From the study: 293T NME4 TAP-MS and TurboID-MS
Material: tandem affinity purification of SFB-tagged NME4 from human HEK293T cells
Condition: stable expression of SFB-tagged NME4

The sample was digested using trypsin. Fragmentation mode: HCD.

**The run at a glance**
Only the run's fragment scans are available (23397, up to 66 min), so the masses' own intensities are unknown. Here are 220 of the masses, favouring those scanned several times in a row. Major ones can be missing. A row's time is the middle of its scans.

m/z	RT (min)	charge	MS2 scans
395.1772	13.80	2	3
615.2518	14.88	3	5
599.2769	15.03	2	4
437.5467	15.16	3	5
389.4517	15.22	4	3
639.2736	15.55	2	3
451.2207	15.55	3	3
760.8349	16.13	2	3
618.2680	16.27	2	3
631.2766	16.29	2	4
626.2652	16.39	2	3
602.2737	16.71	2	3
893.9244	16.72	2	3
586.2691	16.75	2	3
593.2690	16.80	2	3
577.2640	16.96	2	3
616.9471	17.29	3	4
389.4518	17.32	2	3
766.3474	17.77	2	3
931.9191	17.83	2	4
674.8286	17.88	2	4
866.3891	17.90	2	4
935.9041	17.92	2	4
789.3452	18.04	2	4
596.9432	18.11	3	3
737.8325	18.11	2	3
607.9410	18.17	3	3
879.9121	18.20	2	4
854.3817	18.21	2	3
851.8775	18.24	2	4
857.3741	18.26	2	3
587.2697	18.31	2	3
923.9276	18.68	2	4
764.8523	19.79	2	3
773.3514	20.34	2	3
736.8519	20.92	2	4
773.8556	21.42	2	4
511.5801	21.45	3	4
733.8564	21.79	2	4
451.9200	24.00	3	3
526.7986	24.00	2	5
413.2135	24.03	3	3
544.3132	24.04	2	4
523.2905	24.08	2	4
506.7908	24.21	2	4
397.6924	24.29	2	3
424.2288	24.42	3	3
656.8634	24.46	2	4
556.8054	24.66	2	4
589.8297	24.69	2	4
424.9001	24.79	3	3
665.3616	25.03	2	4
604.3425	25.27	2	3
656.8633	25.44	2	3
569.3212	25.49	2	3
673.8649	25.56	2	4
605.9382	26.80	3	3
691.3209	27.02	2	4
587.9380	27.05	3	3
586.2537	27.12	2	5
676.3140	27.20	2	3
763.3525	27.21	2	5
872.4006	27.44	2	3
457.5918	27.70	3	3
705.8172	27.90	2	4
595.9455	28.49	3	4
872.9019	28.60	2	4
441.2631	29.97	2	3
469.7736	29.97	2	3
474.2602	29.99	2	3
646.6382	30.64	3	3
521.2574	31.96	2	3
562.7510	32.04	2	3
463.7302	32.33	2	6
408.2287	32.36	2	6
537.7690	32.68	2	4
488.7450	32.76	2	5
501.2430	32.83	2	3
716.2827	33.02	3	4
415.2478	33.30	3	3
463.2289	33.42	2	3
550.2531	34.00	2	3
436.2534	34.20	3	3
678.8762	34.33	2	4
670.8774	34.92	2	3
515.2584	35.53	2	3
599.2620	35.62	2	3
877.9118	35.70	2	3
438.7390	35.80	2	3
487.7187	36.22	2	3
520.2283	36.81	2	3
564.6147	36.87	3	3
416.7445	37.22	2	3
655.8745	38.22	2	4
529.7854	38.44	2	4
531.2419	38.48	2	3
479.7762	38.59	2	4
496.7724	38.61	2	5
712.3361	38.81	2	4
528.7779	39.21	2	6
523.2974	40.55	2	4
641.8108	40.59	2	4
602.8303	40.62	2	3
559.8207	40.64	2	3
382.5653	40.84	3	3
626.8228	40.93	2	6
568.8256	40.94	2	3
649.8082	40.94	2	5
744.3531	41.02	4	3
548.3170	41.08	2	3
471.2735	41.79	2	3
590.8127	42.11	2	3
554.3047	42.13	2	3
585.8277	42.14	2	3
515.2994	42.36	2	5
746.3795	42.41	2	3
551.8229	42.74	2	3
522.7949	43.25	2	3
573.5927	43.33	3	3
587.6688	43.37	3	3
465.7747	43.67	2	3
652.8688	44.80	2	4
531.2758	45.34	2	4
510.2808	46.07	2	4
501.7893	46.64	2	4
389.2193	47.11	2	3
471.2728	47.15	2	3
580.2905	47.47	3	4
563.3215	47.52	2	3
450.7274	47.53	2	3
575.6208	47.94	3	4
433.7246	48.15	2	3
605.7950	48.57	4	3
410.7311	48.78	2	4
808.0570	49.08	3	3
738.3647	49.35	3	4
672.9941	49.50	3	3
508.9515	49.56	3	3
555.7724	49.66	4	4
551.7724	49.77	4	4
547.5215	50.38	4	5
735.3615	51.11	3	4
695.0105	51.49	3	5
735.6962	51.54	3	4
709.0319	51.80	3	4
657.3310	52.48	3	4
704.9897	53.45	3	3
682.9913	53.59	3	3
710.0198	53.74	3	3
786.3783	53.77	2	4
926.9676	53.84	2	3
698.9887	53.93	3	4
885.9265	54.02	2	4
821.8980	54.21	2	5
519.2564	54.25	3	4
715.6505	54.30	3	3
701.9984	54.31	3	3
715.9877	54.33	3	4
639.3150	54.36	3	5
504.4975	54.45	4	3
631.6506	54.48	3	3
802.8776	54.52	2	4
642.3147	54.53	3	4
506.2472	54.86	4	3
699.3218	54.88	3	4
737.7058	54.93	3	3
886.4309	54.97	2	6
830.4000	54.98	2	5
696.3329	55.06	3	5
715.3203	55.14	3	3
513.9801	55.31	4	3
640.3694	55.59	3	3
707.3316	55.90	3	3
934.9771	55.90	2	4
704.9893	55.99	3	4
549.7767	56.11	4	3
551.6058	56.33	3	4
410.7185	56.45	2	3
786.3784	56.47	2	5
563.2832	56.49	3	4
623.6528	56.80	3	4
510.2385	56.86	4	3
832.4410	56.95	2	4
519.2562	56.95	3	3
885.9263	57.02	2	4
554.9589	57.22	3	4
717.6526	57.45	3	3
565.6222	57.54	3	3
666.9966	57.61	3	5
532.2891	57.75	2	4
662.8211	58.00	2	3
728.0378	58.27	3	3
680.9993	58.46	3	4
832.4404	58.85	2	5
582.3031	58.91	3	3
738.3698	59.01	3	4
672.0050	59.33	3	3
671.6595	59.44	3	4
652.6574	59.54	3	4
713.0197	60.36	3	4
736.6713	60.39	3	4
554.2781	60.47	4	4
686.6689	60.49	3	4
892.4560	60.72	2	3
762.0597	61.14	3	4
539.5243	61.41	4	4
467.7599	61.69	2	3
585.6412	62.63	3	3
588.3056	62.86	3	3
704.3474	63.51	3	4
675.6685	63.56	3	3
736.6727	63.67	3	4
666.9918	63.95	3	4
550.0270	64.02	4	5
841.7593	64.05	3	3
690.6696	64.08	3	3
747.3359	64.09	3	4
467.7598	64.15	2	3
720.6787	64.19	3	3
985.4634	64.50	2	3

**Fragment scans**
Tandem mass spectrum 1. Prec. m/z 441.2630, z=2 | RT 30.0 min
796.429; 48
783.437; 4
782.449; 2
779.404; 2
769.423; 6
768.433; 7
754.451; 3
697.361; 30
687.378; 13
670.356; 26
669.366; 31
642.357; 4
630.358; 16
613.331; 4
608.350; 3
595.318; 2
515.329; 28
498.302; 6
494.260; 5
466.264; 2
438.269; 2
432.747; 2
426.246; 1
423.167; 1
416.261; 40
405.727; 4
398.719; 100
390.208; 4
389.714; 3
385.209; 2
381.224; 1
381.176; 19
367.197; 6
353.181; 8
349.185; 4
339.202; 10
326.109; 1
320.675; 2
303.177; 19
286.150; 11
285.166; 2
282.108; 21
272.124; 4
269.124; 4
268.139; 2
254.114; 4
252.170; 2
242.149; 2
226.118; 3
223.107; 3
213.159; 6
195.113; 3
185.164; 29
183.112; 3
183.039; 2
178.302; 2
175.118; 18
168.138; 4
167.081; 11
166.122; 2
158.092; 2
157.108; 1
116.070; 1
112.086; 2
Peak labels: imm. R-17 112.086, y1-18 157.108, y1-17 158.092, y1 175.118, a2 185.164, b2 213.159, b3-18 252.170, VGD[Dehydrated] internal 254.114, y2-18 285.166, y2-17 286.150, y2 303.177, a4 339.202, b4-18 349.185, VGD[Dehydrated]V internal 353.181, b4 367.197, y3 416.261, precursor-17^2 432.747, a5 438.269, b5 466.264, y4-17 498.302, y4 515.329, y5-17 595.318, y6 669.366, y7 768.433
Candidates, best first:
1. LVGD[Dehydrated]VIQR	35%

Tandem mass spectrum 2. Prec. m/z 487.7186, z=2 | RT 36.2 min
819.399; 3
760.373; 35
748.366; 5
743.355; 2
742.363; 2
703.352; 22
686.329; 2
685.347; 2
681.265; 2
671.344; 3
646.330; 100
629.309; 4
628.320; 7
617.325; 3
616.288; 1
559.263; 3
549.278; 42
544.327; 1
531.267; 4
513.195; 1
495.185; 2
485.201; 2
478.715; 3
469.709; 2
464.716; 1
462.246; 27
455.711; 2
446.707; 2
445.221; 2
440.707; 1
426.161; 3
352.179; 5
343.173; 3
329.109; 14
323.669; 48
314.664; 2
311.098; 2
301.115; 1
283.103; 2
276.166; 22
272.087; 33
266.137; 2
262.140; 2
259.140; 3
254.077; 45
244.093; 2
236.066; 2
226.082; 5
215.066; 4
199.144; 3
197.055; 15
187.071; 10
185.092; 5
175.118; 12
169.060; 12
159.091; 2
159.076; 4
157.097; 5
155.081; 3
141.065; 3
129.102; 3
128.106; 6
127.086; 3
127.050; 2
Peak labels: y1 175.118, a2 187.071, b2-18 197.055, b2 215.066, a3 244.093, b3-18 254.077, b3 272.087, a4 301.115, b4-18 311.098, y5-18^2 314.664, y5^2 323.669, b4 329.109, y6-18^2 343.173, y6^2 352.179, precursor-18^2 478.715, y5-18 628.320, y5-17 629.309, y5 646.330, y6-18 685.347, y6-17 686.329, y6 703.352, y7-18 742.363, y7 760.373
Candidates, best first:
1. [Acetyl]-GDGGAERDR	70%

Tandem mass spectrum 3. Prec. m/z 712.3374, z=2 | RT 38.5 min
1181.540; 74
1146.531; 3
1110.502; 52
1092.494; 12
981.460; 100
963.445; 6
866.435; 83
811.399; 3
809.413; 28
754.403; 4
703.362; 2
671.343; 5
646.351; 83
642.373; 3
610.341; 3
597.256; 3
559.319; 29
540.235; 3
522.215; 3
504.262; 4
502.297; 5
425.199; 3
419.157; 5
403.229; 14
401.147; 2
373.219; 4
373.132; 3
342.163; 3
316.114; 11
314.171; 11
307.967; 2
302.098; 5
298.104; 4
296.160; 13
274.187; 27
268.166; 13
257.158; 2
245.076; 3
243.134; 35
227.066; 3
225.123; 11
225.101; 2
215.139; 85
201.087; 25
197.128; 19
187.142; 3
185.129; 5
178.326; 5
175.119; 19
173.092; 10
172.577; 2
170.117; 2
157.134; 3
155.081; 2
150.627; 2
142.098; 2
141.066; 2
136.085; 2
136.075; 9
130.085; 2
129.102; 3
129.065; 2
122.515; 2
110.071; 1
Peak labels: imm. Y 136.075, LA-28 internal 157.134, AE-28 internal 173.092, y1 175.119, LA internal 185.129, AE internal 201.087, a2 215.139, b2-18 225.123, ED-18 internal 227.066, b2 243.134, ED internal 245.076, y2-17 257.158, y2 274.187, b3-18 296.160, AED-18 internal 298.104, EDG internal 302.098, b3 314.171, AED internal 316.114, AEDG internal 373.132, y3 403.229, b4-18 425.199, y4 502.297, y5 559.319, b6-18 597.256, y6 646.351, y7 809.413, y8 866.435, y9-18 963.445, y9 981.460, y10-18 1092.494, y10 1110.502, y11 1181.540
Candidates, best first:
1. ELAEDGYSGVEVR	99%

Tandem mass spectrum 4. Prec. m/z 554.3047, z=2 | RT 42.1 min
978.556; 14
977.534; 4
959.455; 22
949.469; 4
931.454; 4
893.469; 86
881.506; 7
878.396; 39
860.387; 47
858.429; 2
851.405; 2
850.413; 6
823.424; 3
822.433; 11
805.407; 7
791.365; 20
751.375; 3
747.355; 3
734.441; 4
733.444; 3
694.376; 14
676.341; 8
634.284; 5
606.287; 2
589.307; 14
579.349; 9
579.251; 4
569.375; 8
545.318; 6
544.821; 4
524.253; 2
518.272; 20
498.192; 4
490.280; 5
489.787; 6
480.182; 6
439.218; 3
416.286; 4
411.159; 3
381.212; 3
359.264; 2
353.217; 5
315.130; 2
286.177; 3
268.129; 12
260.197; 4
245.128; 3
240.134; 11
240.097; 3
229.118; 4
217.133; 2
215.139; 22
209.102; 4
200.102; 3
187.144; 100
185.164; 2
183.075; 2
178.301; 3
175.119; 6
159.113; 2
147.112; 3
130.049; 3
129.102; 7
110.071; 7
Peak labels: y1-18 129.102, y1 147.112, a2 187.144, AQ internal 200.102, b2 215.139, y2 260.197, b3 286.177, AQD internal 315.130, y3 359.264, y4 416.286, y5 579.349, y6 694.376, y7-17 805.407, y7 822.433, y8 893.469
Candidates, best first:
1. TIAQDYGVLK	99%

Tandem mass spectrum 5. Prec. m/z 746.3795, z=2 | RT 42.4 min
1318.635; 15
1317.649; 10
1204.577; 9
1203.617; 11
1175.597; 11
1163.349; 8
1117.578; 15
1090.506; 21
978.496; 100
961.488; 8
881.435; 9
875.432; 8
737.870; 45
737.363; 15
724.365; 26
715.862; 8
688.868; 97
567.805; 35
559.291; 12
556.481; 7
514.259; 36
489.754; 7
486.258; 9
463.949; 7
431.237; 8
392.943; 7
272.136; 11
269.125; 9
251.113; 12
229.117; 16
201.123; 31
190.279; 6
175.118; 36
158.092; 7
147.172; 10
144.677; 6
Peak labels: y1-17 158.092, y1 175.118, a2 201.123, b2 229.117, y2-17 272.136, y8^2 489.754, b4 514.259, y9-17^2 559.291, y9^2 567.805, y11^2 688.868, precursor-18^2 737.363, precursor-17^2 737.870, b7 875.432, y7 881.435, y8-17 961.488, y8 978.496, b9 1090.506, y9-17 1117.578, a10 1175.597, b10 1203.617, b11 1317.649
Candidates, best first:
1. DIERPTYTNLNR	99%

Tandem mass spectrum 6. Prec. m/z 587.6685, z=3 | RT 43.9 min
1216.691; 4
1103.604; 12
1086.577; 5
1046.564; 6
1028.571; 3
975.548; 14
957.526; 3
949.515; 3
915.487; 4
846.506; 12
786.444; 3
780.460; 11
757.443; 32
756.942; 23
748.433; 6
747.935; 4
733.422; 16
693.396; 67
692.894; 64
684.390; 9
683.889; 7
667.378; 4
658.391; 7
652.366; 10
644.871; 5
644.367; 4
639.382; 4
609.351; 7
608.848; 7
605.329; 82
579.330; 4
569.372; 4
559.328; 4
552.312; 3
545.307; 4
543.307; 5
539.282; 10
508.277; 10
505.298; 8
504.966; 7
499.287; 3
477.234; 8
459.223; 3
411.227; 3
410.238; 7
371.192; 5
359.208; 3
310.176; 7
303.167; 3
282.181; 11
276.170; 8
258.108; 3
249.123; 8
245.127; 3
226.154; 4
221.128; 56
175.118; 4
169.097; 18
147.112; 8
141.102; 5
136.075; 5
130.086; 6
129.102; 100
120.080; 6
Peak labels: imm. F 120.080, y1-18 129.102, y1-17 130.086, imm. Y 136.075, PA-28 internal 141.102, y1 147.112, PA internal 169.097, a2 221.128, KP internal 226.154, b2 249.123, QE internal 258.108, FK internal 276.170, PAI internal 282.181, y5^2 303.167, y2 310.176, b3-18 359.208, IQE internal 371.192, PAIQ internal 410.238, PPTY internal 459.223, QELK internal 499.287, y13^3 504.966, y13^3 iso1 505.298, y4 508.277, PAIQE internal 539.282, y9-18^2 543.307, b5 545.307, y9^2 552.312, y5 605.329, y10^2 608.848, y10^2 iso1 609.351, y11^2 644.367, y11^2 iso1 644.871, PAIQEL internal 652.366, b6 658.391, b12-17^2 667.378, y12-18^2 683.889, y12-18^2 iso1 684.390, y12^2 692.894, y12^2 iso1 693.396, y6 733.422, y13-18^2 747.935, y13-17^2 748.433, y13^2 756.942, y13^2 iso1 757.443, b7 786.444, y7 846.506, b8 915.487, y8 975.548, b9 1028.571, y9-17 1086.577, y9 1103.604, y10 1216.691
Candidates, best first:
1. TFKPAIQELKPPTYK	99%

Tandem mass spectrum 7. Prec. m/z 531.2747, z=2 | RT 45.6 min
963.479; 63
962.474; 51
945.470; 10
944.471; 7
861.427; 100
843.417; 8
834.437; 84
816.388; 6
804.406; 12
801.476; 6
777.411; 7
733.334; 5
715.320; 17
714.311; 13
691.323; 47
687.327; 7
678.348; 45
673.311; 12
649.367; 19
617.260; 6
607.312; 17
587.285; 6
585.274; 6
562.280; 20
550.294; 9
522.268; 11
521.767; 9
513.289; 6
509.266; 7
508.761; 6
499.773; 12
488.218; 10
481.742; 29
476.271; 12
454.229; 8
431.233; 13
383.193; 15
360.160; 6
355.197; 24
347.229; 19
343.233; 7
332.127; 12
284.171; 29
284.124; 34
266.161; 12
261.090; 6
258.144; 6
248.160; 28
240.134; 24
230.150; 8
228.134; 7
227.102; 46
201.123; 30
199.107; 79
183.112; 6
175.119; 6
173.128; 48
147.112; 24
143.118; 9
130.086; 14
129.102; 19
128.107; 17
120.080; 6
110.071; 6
Peak labels: imm. H 110.071, imm. F 120.080, y1-18 129.102, y1-17 130.086, y1 147.112, a2 173.128, b2-18 183.112, b2 201.123, a3 230.150, b3-18 240.134, b3 258.144, EM internal 261.090, y2-18 266.161, y2 284.171, y8^2 481.742, precursor-18^2 522.268, y4 562.280, y5-18 673.311, y5 691.323, y6 804.406, y7-18 843.417, y7 861.427, y8-18 944.471, y8 962.474
Candidates, best first:
1. VTGIEMFHK	99%

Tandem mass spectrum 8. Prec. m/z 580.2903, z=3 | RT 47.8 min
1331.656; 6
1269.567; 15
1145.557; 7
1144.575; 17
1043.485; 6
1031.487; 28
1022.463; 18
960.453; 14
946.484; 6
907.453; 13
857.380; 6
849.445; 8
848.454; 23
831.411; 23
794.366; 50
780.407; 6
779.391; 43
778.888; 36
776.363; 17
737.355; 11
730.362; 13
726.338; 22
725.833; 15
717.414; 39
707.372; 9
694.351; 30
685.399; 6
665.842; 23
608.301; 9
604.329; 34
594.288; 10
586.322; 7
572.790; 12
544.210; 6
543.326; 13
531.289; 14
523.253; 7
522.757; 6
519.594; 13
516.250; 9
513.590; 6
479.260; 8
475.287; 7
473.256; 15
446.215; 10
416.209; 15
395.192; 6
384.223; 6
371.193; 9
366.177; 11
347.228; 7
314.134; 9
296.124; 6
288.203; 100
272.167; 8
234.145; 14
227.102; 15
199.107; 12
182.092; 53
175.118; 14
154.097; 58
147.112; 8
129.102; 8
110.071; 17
Peak labels: imm. H 110.071, y1-18 129.102, y1 147.112, y2 234.145, y3 347.228, b3 366.177, IEQ internal 371.193, b8^2 446.215, y8^2 473.256, y4 475.287, b4 479.260, y5-18 586.322, y5 604.329, b5 608.301, y6 717.414, b7-18 776.363, b7 794.366, y7 848.454, b9 1022.463
Candidates, best first:
1. VEHLEEGPMIEQLSK	99%

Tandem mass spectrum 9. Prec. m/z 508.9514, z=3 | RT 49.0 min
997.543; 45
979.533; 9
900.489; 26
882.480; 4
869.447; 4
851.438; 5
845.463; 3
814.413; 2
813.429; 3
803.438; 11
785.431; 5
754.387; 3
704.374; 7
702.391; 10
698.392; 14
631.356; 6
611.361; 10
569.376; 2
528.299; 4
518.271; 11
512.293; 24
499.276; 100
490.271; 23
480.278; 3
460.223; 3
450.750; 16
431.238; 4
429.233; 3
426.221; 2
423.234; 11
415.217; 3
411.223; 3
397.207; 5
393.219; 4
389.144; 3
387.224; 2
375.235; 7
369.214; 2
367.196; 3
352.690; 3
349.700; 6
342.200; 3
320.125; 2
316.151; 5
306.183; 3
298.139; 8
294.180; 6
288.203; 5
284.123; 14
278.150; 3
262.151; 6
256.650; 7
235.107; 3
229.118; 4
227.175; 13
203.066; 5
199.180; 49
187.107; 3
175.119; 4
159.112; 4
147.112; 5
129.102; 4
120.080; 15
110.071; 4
Peak labels: imm. H 110.071, imm. F 120.080, y1-18 129.102, y1 147.112, SV-28 internal 159.112, SV internal 187.107, a2 199.180, DS internal 203.066, b2 227.175, LD internal 229.118, y2 294.180, LDS-18 internal 298.139, LDS internal 316.151, b3 342.200, PPTA internal 367.196, y7-18^2 393.219, b4-18 411.223, LDSV internal 415.217, b4 429.233, y3 431.238, y8^2 450.750, PPTAI internal 480.278, y9-18^2 490.271, y9^2 499.276, y4 518.271, b5 528.299, y5 631.356, y6 702.391, y7-18 785.431, y7 803.438, y8-18 882.480, y8 900.489, y9-18 979.533, y9 997.543
Candidates, best first:
1. LLDSVPPTAISHFK	99%

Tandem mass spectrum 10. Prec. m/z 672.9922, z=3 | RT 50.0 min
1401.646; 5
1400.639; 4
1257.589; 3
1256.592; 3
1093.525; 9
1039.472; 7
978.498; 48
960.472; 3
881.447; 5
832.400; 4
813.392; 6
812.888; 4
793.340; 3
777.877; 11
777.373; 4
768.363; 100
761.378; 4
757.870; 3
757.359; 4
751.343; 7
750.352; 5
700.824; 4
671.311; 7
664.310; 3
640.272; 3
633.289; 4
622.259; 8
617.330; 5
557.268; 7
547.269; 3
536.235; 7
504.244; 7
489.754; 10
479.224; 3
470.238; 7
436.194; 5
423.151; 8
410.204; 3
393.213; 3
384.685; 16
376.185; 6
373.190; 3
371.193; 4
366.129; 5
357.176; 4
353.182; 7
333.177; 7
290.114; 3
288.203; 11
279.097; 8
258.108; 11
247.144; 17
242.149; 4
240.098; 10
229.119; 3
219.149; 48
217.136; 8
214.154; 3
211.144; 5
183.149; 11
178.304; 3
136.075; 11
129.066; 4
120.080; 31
Peak labels: imm. F 120.080, imm. Y 136.075, PL-28 internal 183.149, PL internal 211.144, QL-28 internal 214.154, a2 219.149, VE internal 229.119, EQ-18 internal 240.098, QL internal 242.149, b2 247.144, EQ internal 258.108, YD internal 279.097, y3 333.177, EQL-18 internal 353.182, VEQ internal 357.176, SYD internal 366.129, EQL internal 371.193, b3 376.185, y7^2 384.685, GSYD internal 423.151, PNSH internal 436.194, y4 470.238, y9^2 489.754, b4 504.244, y10^2 547.269, y5 557.268, b5 617.330, PNSHGE internal 622.259, y6 671.311, y13^2 700.824, y7-18 750.352, y7-17 751.343, b7 761.378, y7 768.363, y15-17^2 812.888, y15-17^2 iso1 813.392, y8 881.447, y9 978.498, b9 1039.472, y10 1093.525, y11 1256.592, y11 iso1 1257.589, y13 1400.639, y13 iso1 1401.646
Candidates, best first:
1. FVEQLGSYDPLPNSHGEK	99%

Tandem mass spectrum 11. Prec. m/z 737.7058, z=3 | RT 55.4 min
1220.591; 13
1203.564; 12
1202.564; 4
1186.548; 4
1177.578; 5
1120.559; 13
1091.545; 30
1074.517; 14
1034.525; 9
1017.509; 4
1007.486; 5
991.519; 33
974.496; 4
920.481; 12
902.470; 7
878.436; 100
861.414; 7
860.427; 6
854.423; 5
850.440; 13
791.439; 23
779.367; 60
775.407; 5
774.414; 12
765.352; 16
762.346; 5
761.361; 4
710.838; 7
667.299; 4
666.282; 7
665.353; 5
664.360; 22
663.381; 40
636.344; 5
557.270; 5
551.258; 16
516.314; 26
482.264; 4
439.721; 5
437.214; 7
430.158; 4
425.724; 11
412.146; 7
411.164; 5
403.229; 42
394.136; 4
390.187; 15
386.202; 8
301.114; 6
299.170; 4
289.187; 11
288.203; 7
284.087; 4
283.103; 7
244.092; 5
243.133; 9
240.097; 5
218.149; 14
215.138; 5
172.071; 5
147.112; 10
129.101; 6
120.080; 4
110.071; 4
Peak labels: imm. H 110.071, imm. F 120.080, y1-18 129.101, y1 147.112, GN internal 172.071, LE-28 internal 215.138, y2 218.149, LE internal 243.133, NE internal 244.092, EGN-18 internal 283.103, y3 289.187, INA internal 299.170, EGN internal 301.114, y4-17 386.202, b7^2 390.187, y4 403.229, EGNE internal 430.158, b4 437.214, b8^2 439.721, y5 516.314, b5 551.258, y6 663.381, b13^2 710.838, b7-18 761.361, b7-17 762.346, y7-17 774.414, b7 779.367, y7 791.439, a8 850.440, b8-18 860.427, b8-17 861.414, b8 878.436, y8-18 902.470, y8 920.481, b9-17 974.496, b9 991.519, y9 1034.525, y10-17 1074.517, y10 1091.545, b10 1120.559, b11 1177.578, y11-17 1203.564, y11 1220.591
Candidates, best first:
1. LGEHNIDVLEGNEQFINAAK	99%

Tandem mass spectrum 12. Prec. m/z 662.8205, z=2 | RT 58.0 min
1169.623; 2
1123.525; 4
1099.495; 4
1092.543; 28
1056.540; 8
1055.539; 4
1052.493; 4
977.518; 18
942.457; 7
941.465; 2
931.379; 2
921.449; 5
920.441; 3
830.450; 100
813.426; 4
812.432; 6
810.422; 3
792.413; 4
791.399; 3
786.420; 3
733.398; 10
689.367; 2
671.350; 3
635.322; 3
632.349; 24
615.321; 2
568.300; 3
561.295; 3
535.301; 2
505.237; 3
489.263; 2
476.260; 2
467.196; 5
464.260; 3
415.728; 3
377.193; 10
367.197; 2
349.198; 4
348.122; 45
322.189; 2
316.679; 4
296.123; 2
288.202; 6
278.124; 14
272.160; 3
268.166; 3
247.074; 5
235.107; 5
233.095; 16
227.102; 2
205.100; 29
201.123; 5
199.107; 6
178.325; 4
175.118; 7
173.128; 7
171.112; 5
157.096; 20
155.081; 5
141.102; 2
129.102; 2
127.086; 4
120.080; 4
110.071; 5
Peak labels: imm. F 120.080, PT-28 internal 171.112, y1 175.118, PT internal 199.107, a2 205.100, b2 233.095, MD internal 247.074, y6^2 316.679, y2 322.189, b3 348.122, PTPA internal 367.197, y8^2 415.728, y4 464.260, y9^2 489.263, y5 535.301, y6-17 615.321, y6 632.349, y7 733.398, y8-18 812.432, y8-17 813.426, y8 830.450, y9 977.518, y10 1092.543
Candidates, best first:
1. TMDFPTPAAAFR	99%

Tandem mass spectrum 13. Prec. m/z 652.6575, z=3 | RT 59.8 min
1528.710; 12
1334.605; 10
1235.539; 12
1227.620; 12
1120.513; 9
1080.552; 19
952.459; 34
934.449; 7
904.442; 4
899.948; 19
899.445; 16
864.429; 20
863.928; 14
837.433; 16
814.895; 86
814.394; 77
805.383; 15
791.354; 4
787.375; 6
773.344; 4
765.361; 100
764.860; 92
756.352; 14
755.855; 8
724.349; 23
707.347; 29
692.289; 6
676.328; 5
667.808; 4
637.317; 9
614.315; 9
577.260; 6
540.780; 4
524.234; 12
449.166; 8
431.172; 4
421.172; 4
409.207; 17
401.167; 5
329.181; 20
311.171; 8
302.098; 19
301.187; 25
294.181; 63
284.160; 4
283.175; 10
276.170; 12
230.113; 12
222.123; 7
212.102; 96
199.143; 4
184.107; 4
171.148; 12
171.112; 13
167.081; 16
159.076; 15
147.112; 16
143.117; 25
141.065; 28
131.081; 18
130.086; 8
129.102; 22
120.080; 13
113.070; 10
Peak labels: imm. F 120.080, y1-18 129.102, y1-17 130.086, a2 131.081, b2-18 141.065, AV-28 internal 143.117, y1 147.112, b2 159.076, AV internal 171.112, VV-28 internal 171.148, VV internal 199.143, b3-18 212.102, b3 230.113, y2-18 276.170, y2 294.181, a4 301.187, N[Deamidated]GE internal 302.098, b4-18 311.171, b4 329.181, VN[Deamidated]GE internal 401.167, y3 409.207, N[Deamidated]GEF internal 449.166, y4 524.234, y9^2 540.780, y10^2 614.315, y5 637.317, y12^2 707.347, y6 724.349, y13-18^2 755.855, y13-17^2 756.352, y13^2 764.860, y13^2 iso1 765.361, y14-18^2 805.383, y14^2 814.394, y14^2 iso1 814.895, y7 837.433, y15^2 863.928, y15^2 iso1 864.429, y16^2 899.445, y16^2 iso1 899.948, y8-18 934.449, y8 952.459, y9 1080.552, y10 1227.620, y13 1528.710
Candidates, best first:
1. GTAVVN[Deamidated]GEFKDLSLDDFK	99%

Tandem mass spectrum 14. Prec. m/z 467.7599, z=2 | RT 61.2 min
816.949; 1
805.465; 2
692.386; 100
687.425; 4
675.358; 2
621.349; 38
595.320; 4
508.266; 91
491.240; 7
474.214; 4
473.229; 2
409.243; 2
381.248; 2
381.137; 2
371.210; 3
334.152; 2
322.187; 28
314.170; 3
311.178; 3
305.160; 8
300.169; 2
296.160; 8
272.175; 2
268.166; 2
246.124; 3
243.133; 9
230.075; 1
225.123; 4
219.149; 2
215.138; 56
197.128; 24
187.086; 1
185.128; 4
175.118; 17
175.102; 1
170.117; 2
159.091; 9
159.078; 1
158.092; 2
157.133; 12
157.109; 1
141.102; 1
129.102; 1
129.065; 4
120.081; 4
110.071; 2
Peak labels: imm. F 120.081, y1-18 157.109, IA-28 internal 157.133, y1-17 158.092, imm. W 159.091, y1 175.118, IA internal 185.128, a2 215.138, b2-18 225.123, b2 243.133, LW-28 internal 272.175, b3-18 296.160, LW internal 300.169, y2-17 305.160, y4^2 311.178, b3 314.170, y2 322.187, WF internal 334.152, b4-18 409.243, y3-17 491.240, y3 508.266, b5-18 595.320, y4 621.349, y5-17 675.358, y5 692.386, y6 805.465
Candidates, best first:
1. EIALWFR	99%

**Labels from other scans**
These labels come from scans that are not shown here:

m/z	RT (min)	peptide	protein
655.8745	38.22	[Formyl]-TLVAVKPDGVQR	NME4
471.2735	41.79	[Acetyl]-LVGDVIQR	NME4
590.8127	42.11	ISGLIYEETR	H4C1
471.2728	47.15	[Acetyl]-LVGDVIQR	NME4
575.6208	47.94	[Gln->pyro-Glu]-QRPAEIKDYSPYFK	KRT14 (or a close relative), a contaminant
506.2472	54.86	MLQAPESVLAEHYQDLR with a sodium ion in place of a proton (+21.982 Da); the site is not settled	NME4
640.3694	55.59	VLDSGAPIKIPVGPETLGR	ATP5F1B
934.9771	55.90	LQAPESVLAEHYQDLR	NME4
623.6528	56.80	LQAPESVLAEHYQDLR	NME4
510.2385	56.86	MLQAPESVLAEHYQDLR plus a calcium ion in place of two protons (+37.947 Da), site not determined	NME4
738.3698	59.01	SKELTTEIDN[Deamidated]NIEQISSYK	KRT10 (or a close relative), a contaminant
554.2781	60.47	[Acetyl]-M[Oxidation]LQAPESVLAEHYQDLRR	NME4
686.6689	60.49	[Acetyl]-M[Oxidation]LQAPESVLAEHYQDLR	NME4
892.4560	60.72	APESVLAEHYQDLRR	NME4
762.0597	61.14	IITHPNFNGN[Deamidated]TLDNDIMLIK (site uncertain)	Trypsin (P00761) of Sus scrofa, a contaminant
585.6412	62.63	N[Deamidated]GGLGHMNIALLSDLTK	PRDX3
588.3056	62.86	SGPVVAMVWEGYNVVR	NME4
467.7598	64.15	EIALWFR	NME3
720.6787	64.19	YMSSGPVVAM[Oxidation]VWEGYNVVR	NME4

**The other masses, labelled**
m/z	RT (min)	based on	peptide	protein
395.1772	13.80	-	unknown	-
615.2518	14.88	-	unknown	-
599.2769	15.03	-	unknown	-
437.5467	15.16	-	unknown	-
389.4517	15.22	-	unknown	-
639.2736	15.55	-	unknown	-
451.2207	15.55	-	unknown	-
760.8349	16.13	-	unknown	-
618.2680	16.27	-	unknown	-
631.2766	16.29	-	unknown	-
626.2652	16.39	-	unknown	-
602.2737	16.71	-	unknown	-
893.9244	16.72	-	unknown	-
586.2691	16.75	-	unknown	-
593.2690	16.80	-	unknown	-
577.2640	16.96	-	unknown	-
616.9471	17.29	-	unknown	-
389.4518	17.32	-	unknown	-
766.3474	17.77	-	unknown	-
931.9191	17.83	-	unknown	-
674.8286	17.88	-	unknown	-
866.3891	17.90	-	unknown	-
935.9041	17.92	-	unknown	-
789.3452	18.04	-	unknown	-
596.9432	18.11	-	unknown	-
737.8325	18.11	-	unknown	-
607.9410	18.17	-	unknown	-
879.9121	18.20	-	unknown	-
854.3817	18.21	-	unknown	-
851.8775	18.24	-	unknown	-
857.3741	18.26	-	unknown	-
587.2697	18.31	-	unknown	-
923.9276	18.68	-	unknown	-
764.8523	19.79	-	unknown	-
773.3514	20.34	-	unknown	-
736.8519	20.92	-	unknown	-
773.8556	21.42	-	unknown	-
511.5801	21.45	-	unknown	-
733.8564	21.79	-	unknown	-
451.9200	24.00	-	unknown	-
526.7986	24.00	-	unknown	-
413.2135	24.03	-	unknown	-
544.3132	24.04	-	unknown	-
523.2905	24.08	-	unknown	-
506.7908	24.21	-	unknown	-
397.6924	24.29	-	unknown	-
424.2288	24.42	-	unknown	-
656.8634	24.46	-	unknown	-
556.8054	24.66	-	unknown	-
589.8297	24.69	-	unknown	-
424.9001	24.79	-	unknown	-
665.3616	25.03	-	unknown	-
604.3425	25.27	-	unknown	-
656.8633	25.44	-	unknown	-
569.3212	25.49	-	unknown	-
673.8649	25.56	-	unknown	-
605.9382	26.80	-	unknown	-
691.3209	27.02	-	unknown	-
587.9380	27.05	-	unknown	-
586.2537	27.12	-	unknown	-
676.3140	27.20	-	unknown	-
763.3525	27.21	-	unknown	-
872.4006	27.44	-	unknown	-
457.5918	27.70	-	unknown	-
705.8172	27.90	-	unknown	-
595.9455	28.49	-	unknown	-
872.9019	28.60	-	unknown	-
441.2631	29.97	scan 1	LVGD[Dehydrated]VIQR (only a guess)	NME4, if the peptide is right
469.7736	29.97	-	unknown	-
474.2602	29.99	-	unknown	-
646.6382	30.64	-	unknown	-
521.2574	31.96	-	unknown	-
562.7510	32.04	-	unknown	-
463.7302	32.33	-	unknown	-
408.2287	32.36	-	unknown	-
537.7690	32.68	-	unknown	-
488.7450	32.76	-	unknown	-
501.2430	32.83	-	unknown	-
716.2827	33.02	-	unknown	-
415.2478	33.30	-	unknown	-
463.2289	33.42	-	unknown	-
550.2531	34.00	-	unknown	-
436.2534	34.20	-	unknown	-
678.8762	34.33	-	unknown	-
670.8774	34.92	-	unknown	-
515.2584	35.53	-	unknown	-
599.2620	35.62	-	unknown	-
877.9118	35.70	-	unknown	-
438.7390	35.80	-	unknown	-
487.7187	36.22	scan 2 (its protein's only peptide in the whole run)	[Acetyl]-GDGGAERDR (uncertain)	VAX2, if the peptide is right (rests on one peptide)
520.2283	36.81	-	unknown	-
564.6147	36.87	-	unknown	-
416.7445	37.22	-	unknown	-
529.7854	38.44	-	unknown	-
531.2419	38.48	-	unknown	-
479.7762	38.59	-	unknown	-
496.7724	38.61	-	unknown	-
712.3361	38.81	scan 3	ELAEDGYSGVEVR	RPS3
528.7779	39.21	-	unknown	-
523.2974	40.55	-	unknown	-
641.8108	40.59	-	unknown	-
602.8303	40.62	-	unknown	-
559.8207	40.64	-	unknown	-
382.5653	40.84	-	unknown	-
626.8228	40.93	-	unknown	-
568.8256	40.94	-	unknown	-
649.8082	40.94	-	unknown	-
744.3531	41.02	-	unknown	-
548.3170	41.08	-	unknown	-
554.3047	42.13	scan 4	TIAQDYGVLK	PRDX1
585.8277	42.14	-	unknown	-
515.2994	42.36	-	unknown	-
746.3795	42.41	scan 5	DIERPTYTNLNR	TUBA1B (or a close relative)
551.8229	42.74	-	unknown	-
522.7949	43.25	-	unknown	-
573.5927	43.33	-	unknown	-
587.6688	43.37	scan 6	TFKPAIQELKPPTYK	MRPS22
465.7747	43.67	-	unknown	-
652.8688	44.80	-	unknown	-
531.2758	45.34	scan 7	VTGIEMFHK	TUFM
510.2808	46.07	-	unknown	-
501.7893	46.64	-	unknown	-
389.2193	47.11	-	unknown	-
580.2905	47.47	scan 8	VEHLEEGPMIEQLSK	MRPL42
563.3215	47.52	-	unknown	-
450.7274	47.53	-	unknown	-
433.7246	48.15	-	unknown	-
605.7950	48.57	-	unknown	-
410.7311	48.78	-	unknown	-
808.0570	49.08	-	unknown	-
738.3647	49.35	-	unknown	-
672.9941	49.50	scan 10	FVEQLGSYDPLPNSHGEK	MRPS16
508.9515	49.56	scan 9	LLDSVPPTAISHFK	DDX21
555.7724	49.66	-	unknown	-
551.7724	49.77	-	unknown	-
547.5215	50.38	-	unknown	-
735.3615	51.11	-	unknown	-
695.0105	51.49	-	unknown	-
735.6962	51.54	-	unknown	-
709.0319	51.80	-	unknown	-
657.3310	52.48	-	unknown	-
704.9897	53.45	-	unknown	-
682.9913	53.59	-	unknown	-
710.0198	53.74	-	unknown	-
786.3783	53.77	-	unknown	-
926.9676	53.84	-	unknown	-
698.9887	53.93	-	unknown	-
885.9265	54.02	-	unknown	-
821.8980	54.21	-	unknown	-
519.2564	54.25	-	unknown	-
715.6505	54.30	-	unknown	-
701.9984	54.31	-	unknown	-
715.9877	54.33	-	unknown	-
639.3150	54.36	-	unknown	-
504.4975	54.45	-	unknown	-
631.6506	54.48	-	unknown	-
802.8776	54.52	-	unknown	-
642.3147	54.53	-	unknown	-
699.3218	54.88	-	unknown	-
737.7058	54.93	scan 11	LGEHNIDVLEGNEQFINAAK	Trypsin (P00761) of Sus scrofa, a contaminant
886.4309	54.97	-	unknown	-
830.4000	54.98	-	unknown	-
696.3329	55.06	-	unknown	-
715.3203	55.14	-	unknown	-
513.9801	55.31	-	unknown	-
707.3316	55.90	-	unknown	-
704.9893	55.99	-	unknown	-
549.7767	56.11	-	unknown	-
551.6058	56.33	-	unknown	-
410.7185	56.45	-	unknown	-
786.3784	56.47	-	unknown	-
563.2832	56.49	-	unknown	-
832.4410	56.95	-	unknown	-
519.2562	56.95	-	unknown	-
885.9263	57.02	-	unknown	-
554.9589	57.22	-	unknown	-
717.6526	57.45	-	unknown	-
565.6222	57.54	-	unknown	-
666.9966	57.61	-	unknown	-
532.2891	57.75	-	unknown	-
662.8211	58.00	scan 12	TMDFPTPAAAFR	NFU1
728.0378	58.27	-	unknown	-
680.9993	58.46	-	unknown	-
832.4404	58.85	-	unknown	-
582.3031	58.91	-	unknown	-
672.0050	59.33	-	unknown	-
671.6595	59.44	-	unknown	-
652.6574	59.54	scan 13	GTAVVN[Deamidated]GEFKDLSLDDFK	PRDX3
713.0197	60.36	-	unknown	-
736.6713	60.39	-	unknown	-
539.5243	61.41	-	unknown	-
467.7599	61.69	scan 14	EIALWFR	NME3
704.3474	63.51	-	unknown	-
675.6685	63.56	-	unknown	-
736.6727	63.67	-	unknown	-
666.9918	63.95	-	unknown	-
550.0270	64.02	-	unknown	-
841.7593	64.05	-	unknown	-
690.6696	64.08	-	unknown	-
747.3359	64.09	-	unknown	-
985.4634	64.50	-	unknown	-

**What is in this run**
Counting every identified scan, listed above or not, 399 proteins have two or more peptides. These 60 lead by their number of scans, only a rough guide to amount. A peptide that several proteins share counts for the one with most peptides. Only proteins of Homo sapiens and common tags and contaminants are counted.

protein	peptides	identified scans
Nucleoside diphosphate kinase, mitochondrial (NME4, O00746)	103	2015
Keratin, type II cytoskeletal 1 (KRT1, P04264), a common contaminant	47	99
Thioredoxin-dependent peroxide reductase, mitochondrial (PRDX3, P30048)	28	79
Keratin, type I cytoskeletal 10 (KRT10, P13645), a common contaminant	32	64
Leucine-rich PPR motif-containing protein, mitochondrial (LRPPRC, P42704)	43	61
Keratin, type II cytoskeletal 2 epidermal (KRT2, P35908), a common contaminant	35	56
Nucleoside diphosphate kinase A (NME1, P15531)	14	56
Keratin, type I cytoskeletal 9 (KRT9, P35527), a common contaminant	25	49
Isoform 2 of 5'-nucleotidase domain-containing protein 2 (NT5DC2, Q9H857-2)	24	47
Trypsin (P00761, Sus scrofa), a common contaminant	8	46
Endoplasmic reticulum chaperone BiP (HSPA5, P11021)	28	36
Stress-70 protein, mitochondrial (HSPA9, P38646)	22	36
Tubulin beta chain (TUBB, P07437)	22	36
Tubulin alpha-1B chain (TUBA1B, P68363) (or a close relative)	18	36
60 kDa heat shock protein, mitochondrial (HSPD1, P10809)	24	32
Nucleolar RNA helicase 2 (DDX21, Q9NR30)	25	30
Heat shock cognate 71 kDa protein (HSPA8, P11142)	21	28
Glutamate dehydrogenase 1, mitochondrial (GLUD1, P00367)	17	28
ATP synthase F(1) complex subunit beta, mitochondrial (ATP5F1B, P06576)	20	27
Keratin, type I cytoskeletal 14 (KRT14, P02533), a common contaminant	17	25
Mitochondrial intermediate peptidase (MIPEP, Q99797)	16	25
Dihydrolipoyllysine-residue acetyltransferase component of pyruvate dehydrogenase complex, mitochondrial (DLAT, P10515)	15	25
Nucleoside diphosphate kinase 3 (NME3, Q13232)	13	22
Pyrroline-5-carboxylate reductase 2 (PYCR2, Q96C36)	11	22
Elongation factor Tu, mitochondrial (TUFM, P49411)	16	21
NADH-ubiquinone oxidoreductase 75 kDa subunit, mitochondrial (NDUFS1, P28331)	17	20
ATP-dependent RNA helicase DHX30 (DHX30, Q7L2E3)	18	19
Actin, cytoplasmic 2 (ACTG1, P63261) (or a close relative)	13	19
Small ribosomal subunit protein mS22 (MRPS22, P82650)	13	19
Small ribosomal subunit protein eS1 (RPS3A, P61247)	13	19
Lipoamide acyltransferase component of branched-chain alpha-keto acid dehydrogenase complex, mitochondrial (DBT, P11182)	10	19
Keratin, type II cytoskeletal 5 (KRT5, P13647), a common contaminant	13	18
Albumin (ALB, P02769, Bos taurus), a common contaminant	11	18
Pyrroline-5-carboxylate reductase 1, mitochondrial (PYCR1, P32322)	13	17
DNA-dependent protein kinase catalytic subunit (PRKDC, P78527)	16	16
Isoleucine--tRNA ligase, mitochondrial (IARS2, Q9NSE4)	15	16
Monofunctional C1-tetrahydrofolate synthase, mitochondrial (MTHFD1L, Q6UB35)	14	16
Delta-1-pyrroline-5-carboxylate synthase (ALDH18A1, P54886)	14	16
Heat shock 70 kDa protein 1A (HSPA1A, P0DMV8)	13	16
Small ribosomal subunit protein uS15 (RPS13, P62277)	14	15
Trifunctional enzyme subunit alpha, mitochondrial (HADHA, P40939)	14	15
Small ribosomal subunit protein mS39 (PTCD3, Q96EY7)	13	15
Small ribosomal subunit protein eS4, X isoform (RPS4X, P62701)	12	15
Large ribosomal subunit protein uL30 (RPL7, P18124)	13	14
Heterogeneous nuclear ribonucleoprotein M (HNRNPM, P52272)	13	14
Large ribosomal subunit protein uL4 (RPL4, P36578)	12	14
Small ribosomal subunit protein uS7m (MRPS7, Q9Y2R9)	11	14
Small ribosomal subunit protein mS31 (MRPS31, Q92665)	11	14
Large ribosomal subunit protein uL18 (RPL5, P46777)	10	14
Histone H4 (H4C1, P62805)	8	14
Pyruvate dehydrogenase E1 component subunit beta, mitochondrial (PDHB, P11177)	8	14
Peroxiredoxin-4 (PRDX4, Q13162)	13	13
ATP-dependent RNA helicase A (DHX9, Q08211)	12	13
Heat shock protein 75 kDa, mitochondrial (TRAP1, Q12931)	11	13
Serine hydroxymethyltransferase, mitochondrial (SHMT2, P34897)	11	13
Small ribosomal subunit protein uS9m (MRPS9, P82933)	11	13
Histone H1.4 (H1-4, P10412)	9	13
Large ribosomal subunit protein eL6 (RPL6, Q02878)	10	12
Small ribosomal subunit protein uS4 (RPS9, P46781)	10	12
Large ribosomal subunit protein eL13 (RPL13, P26373)	9	12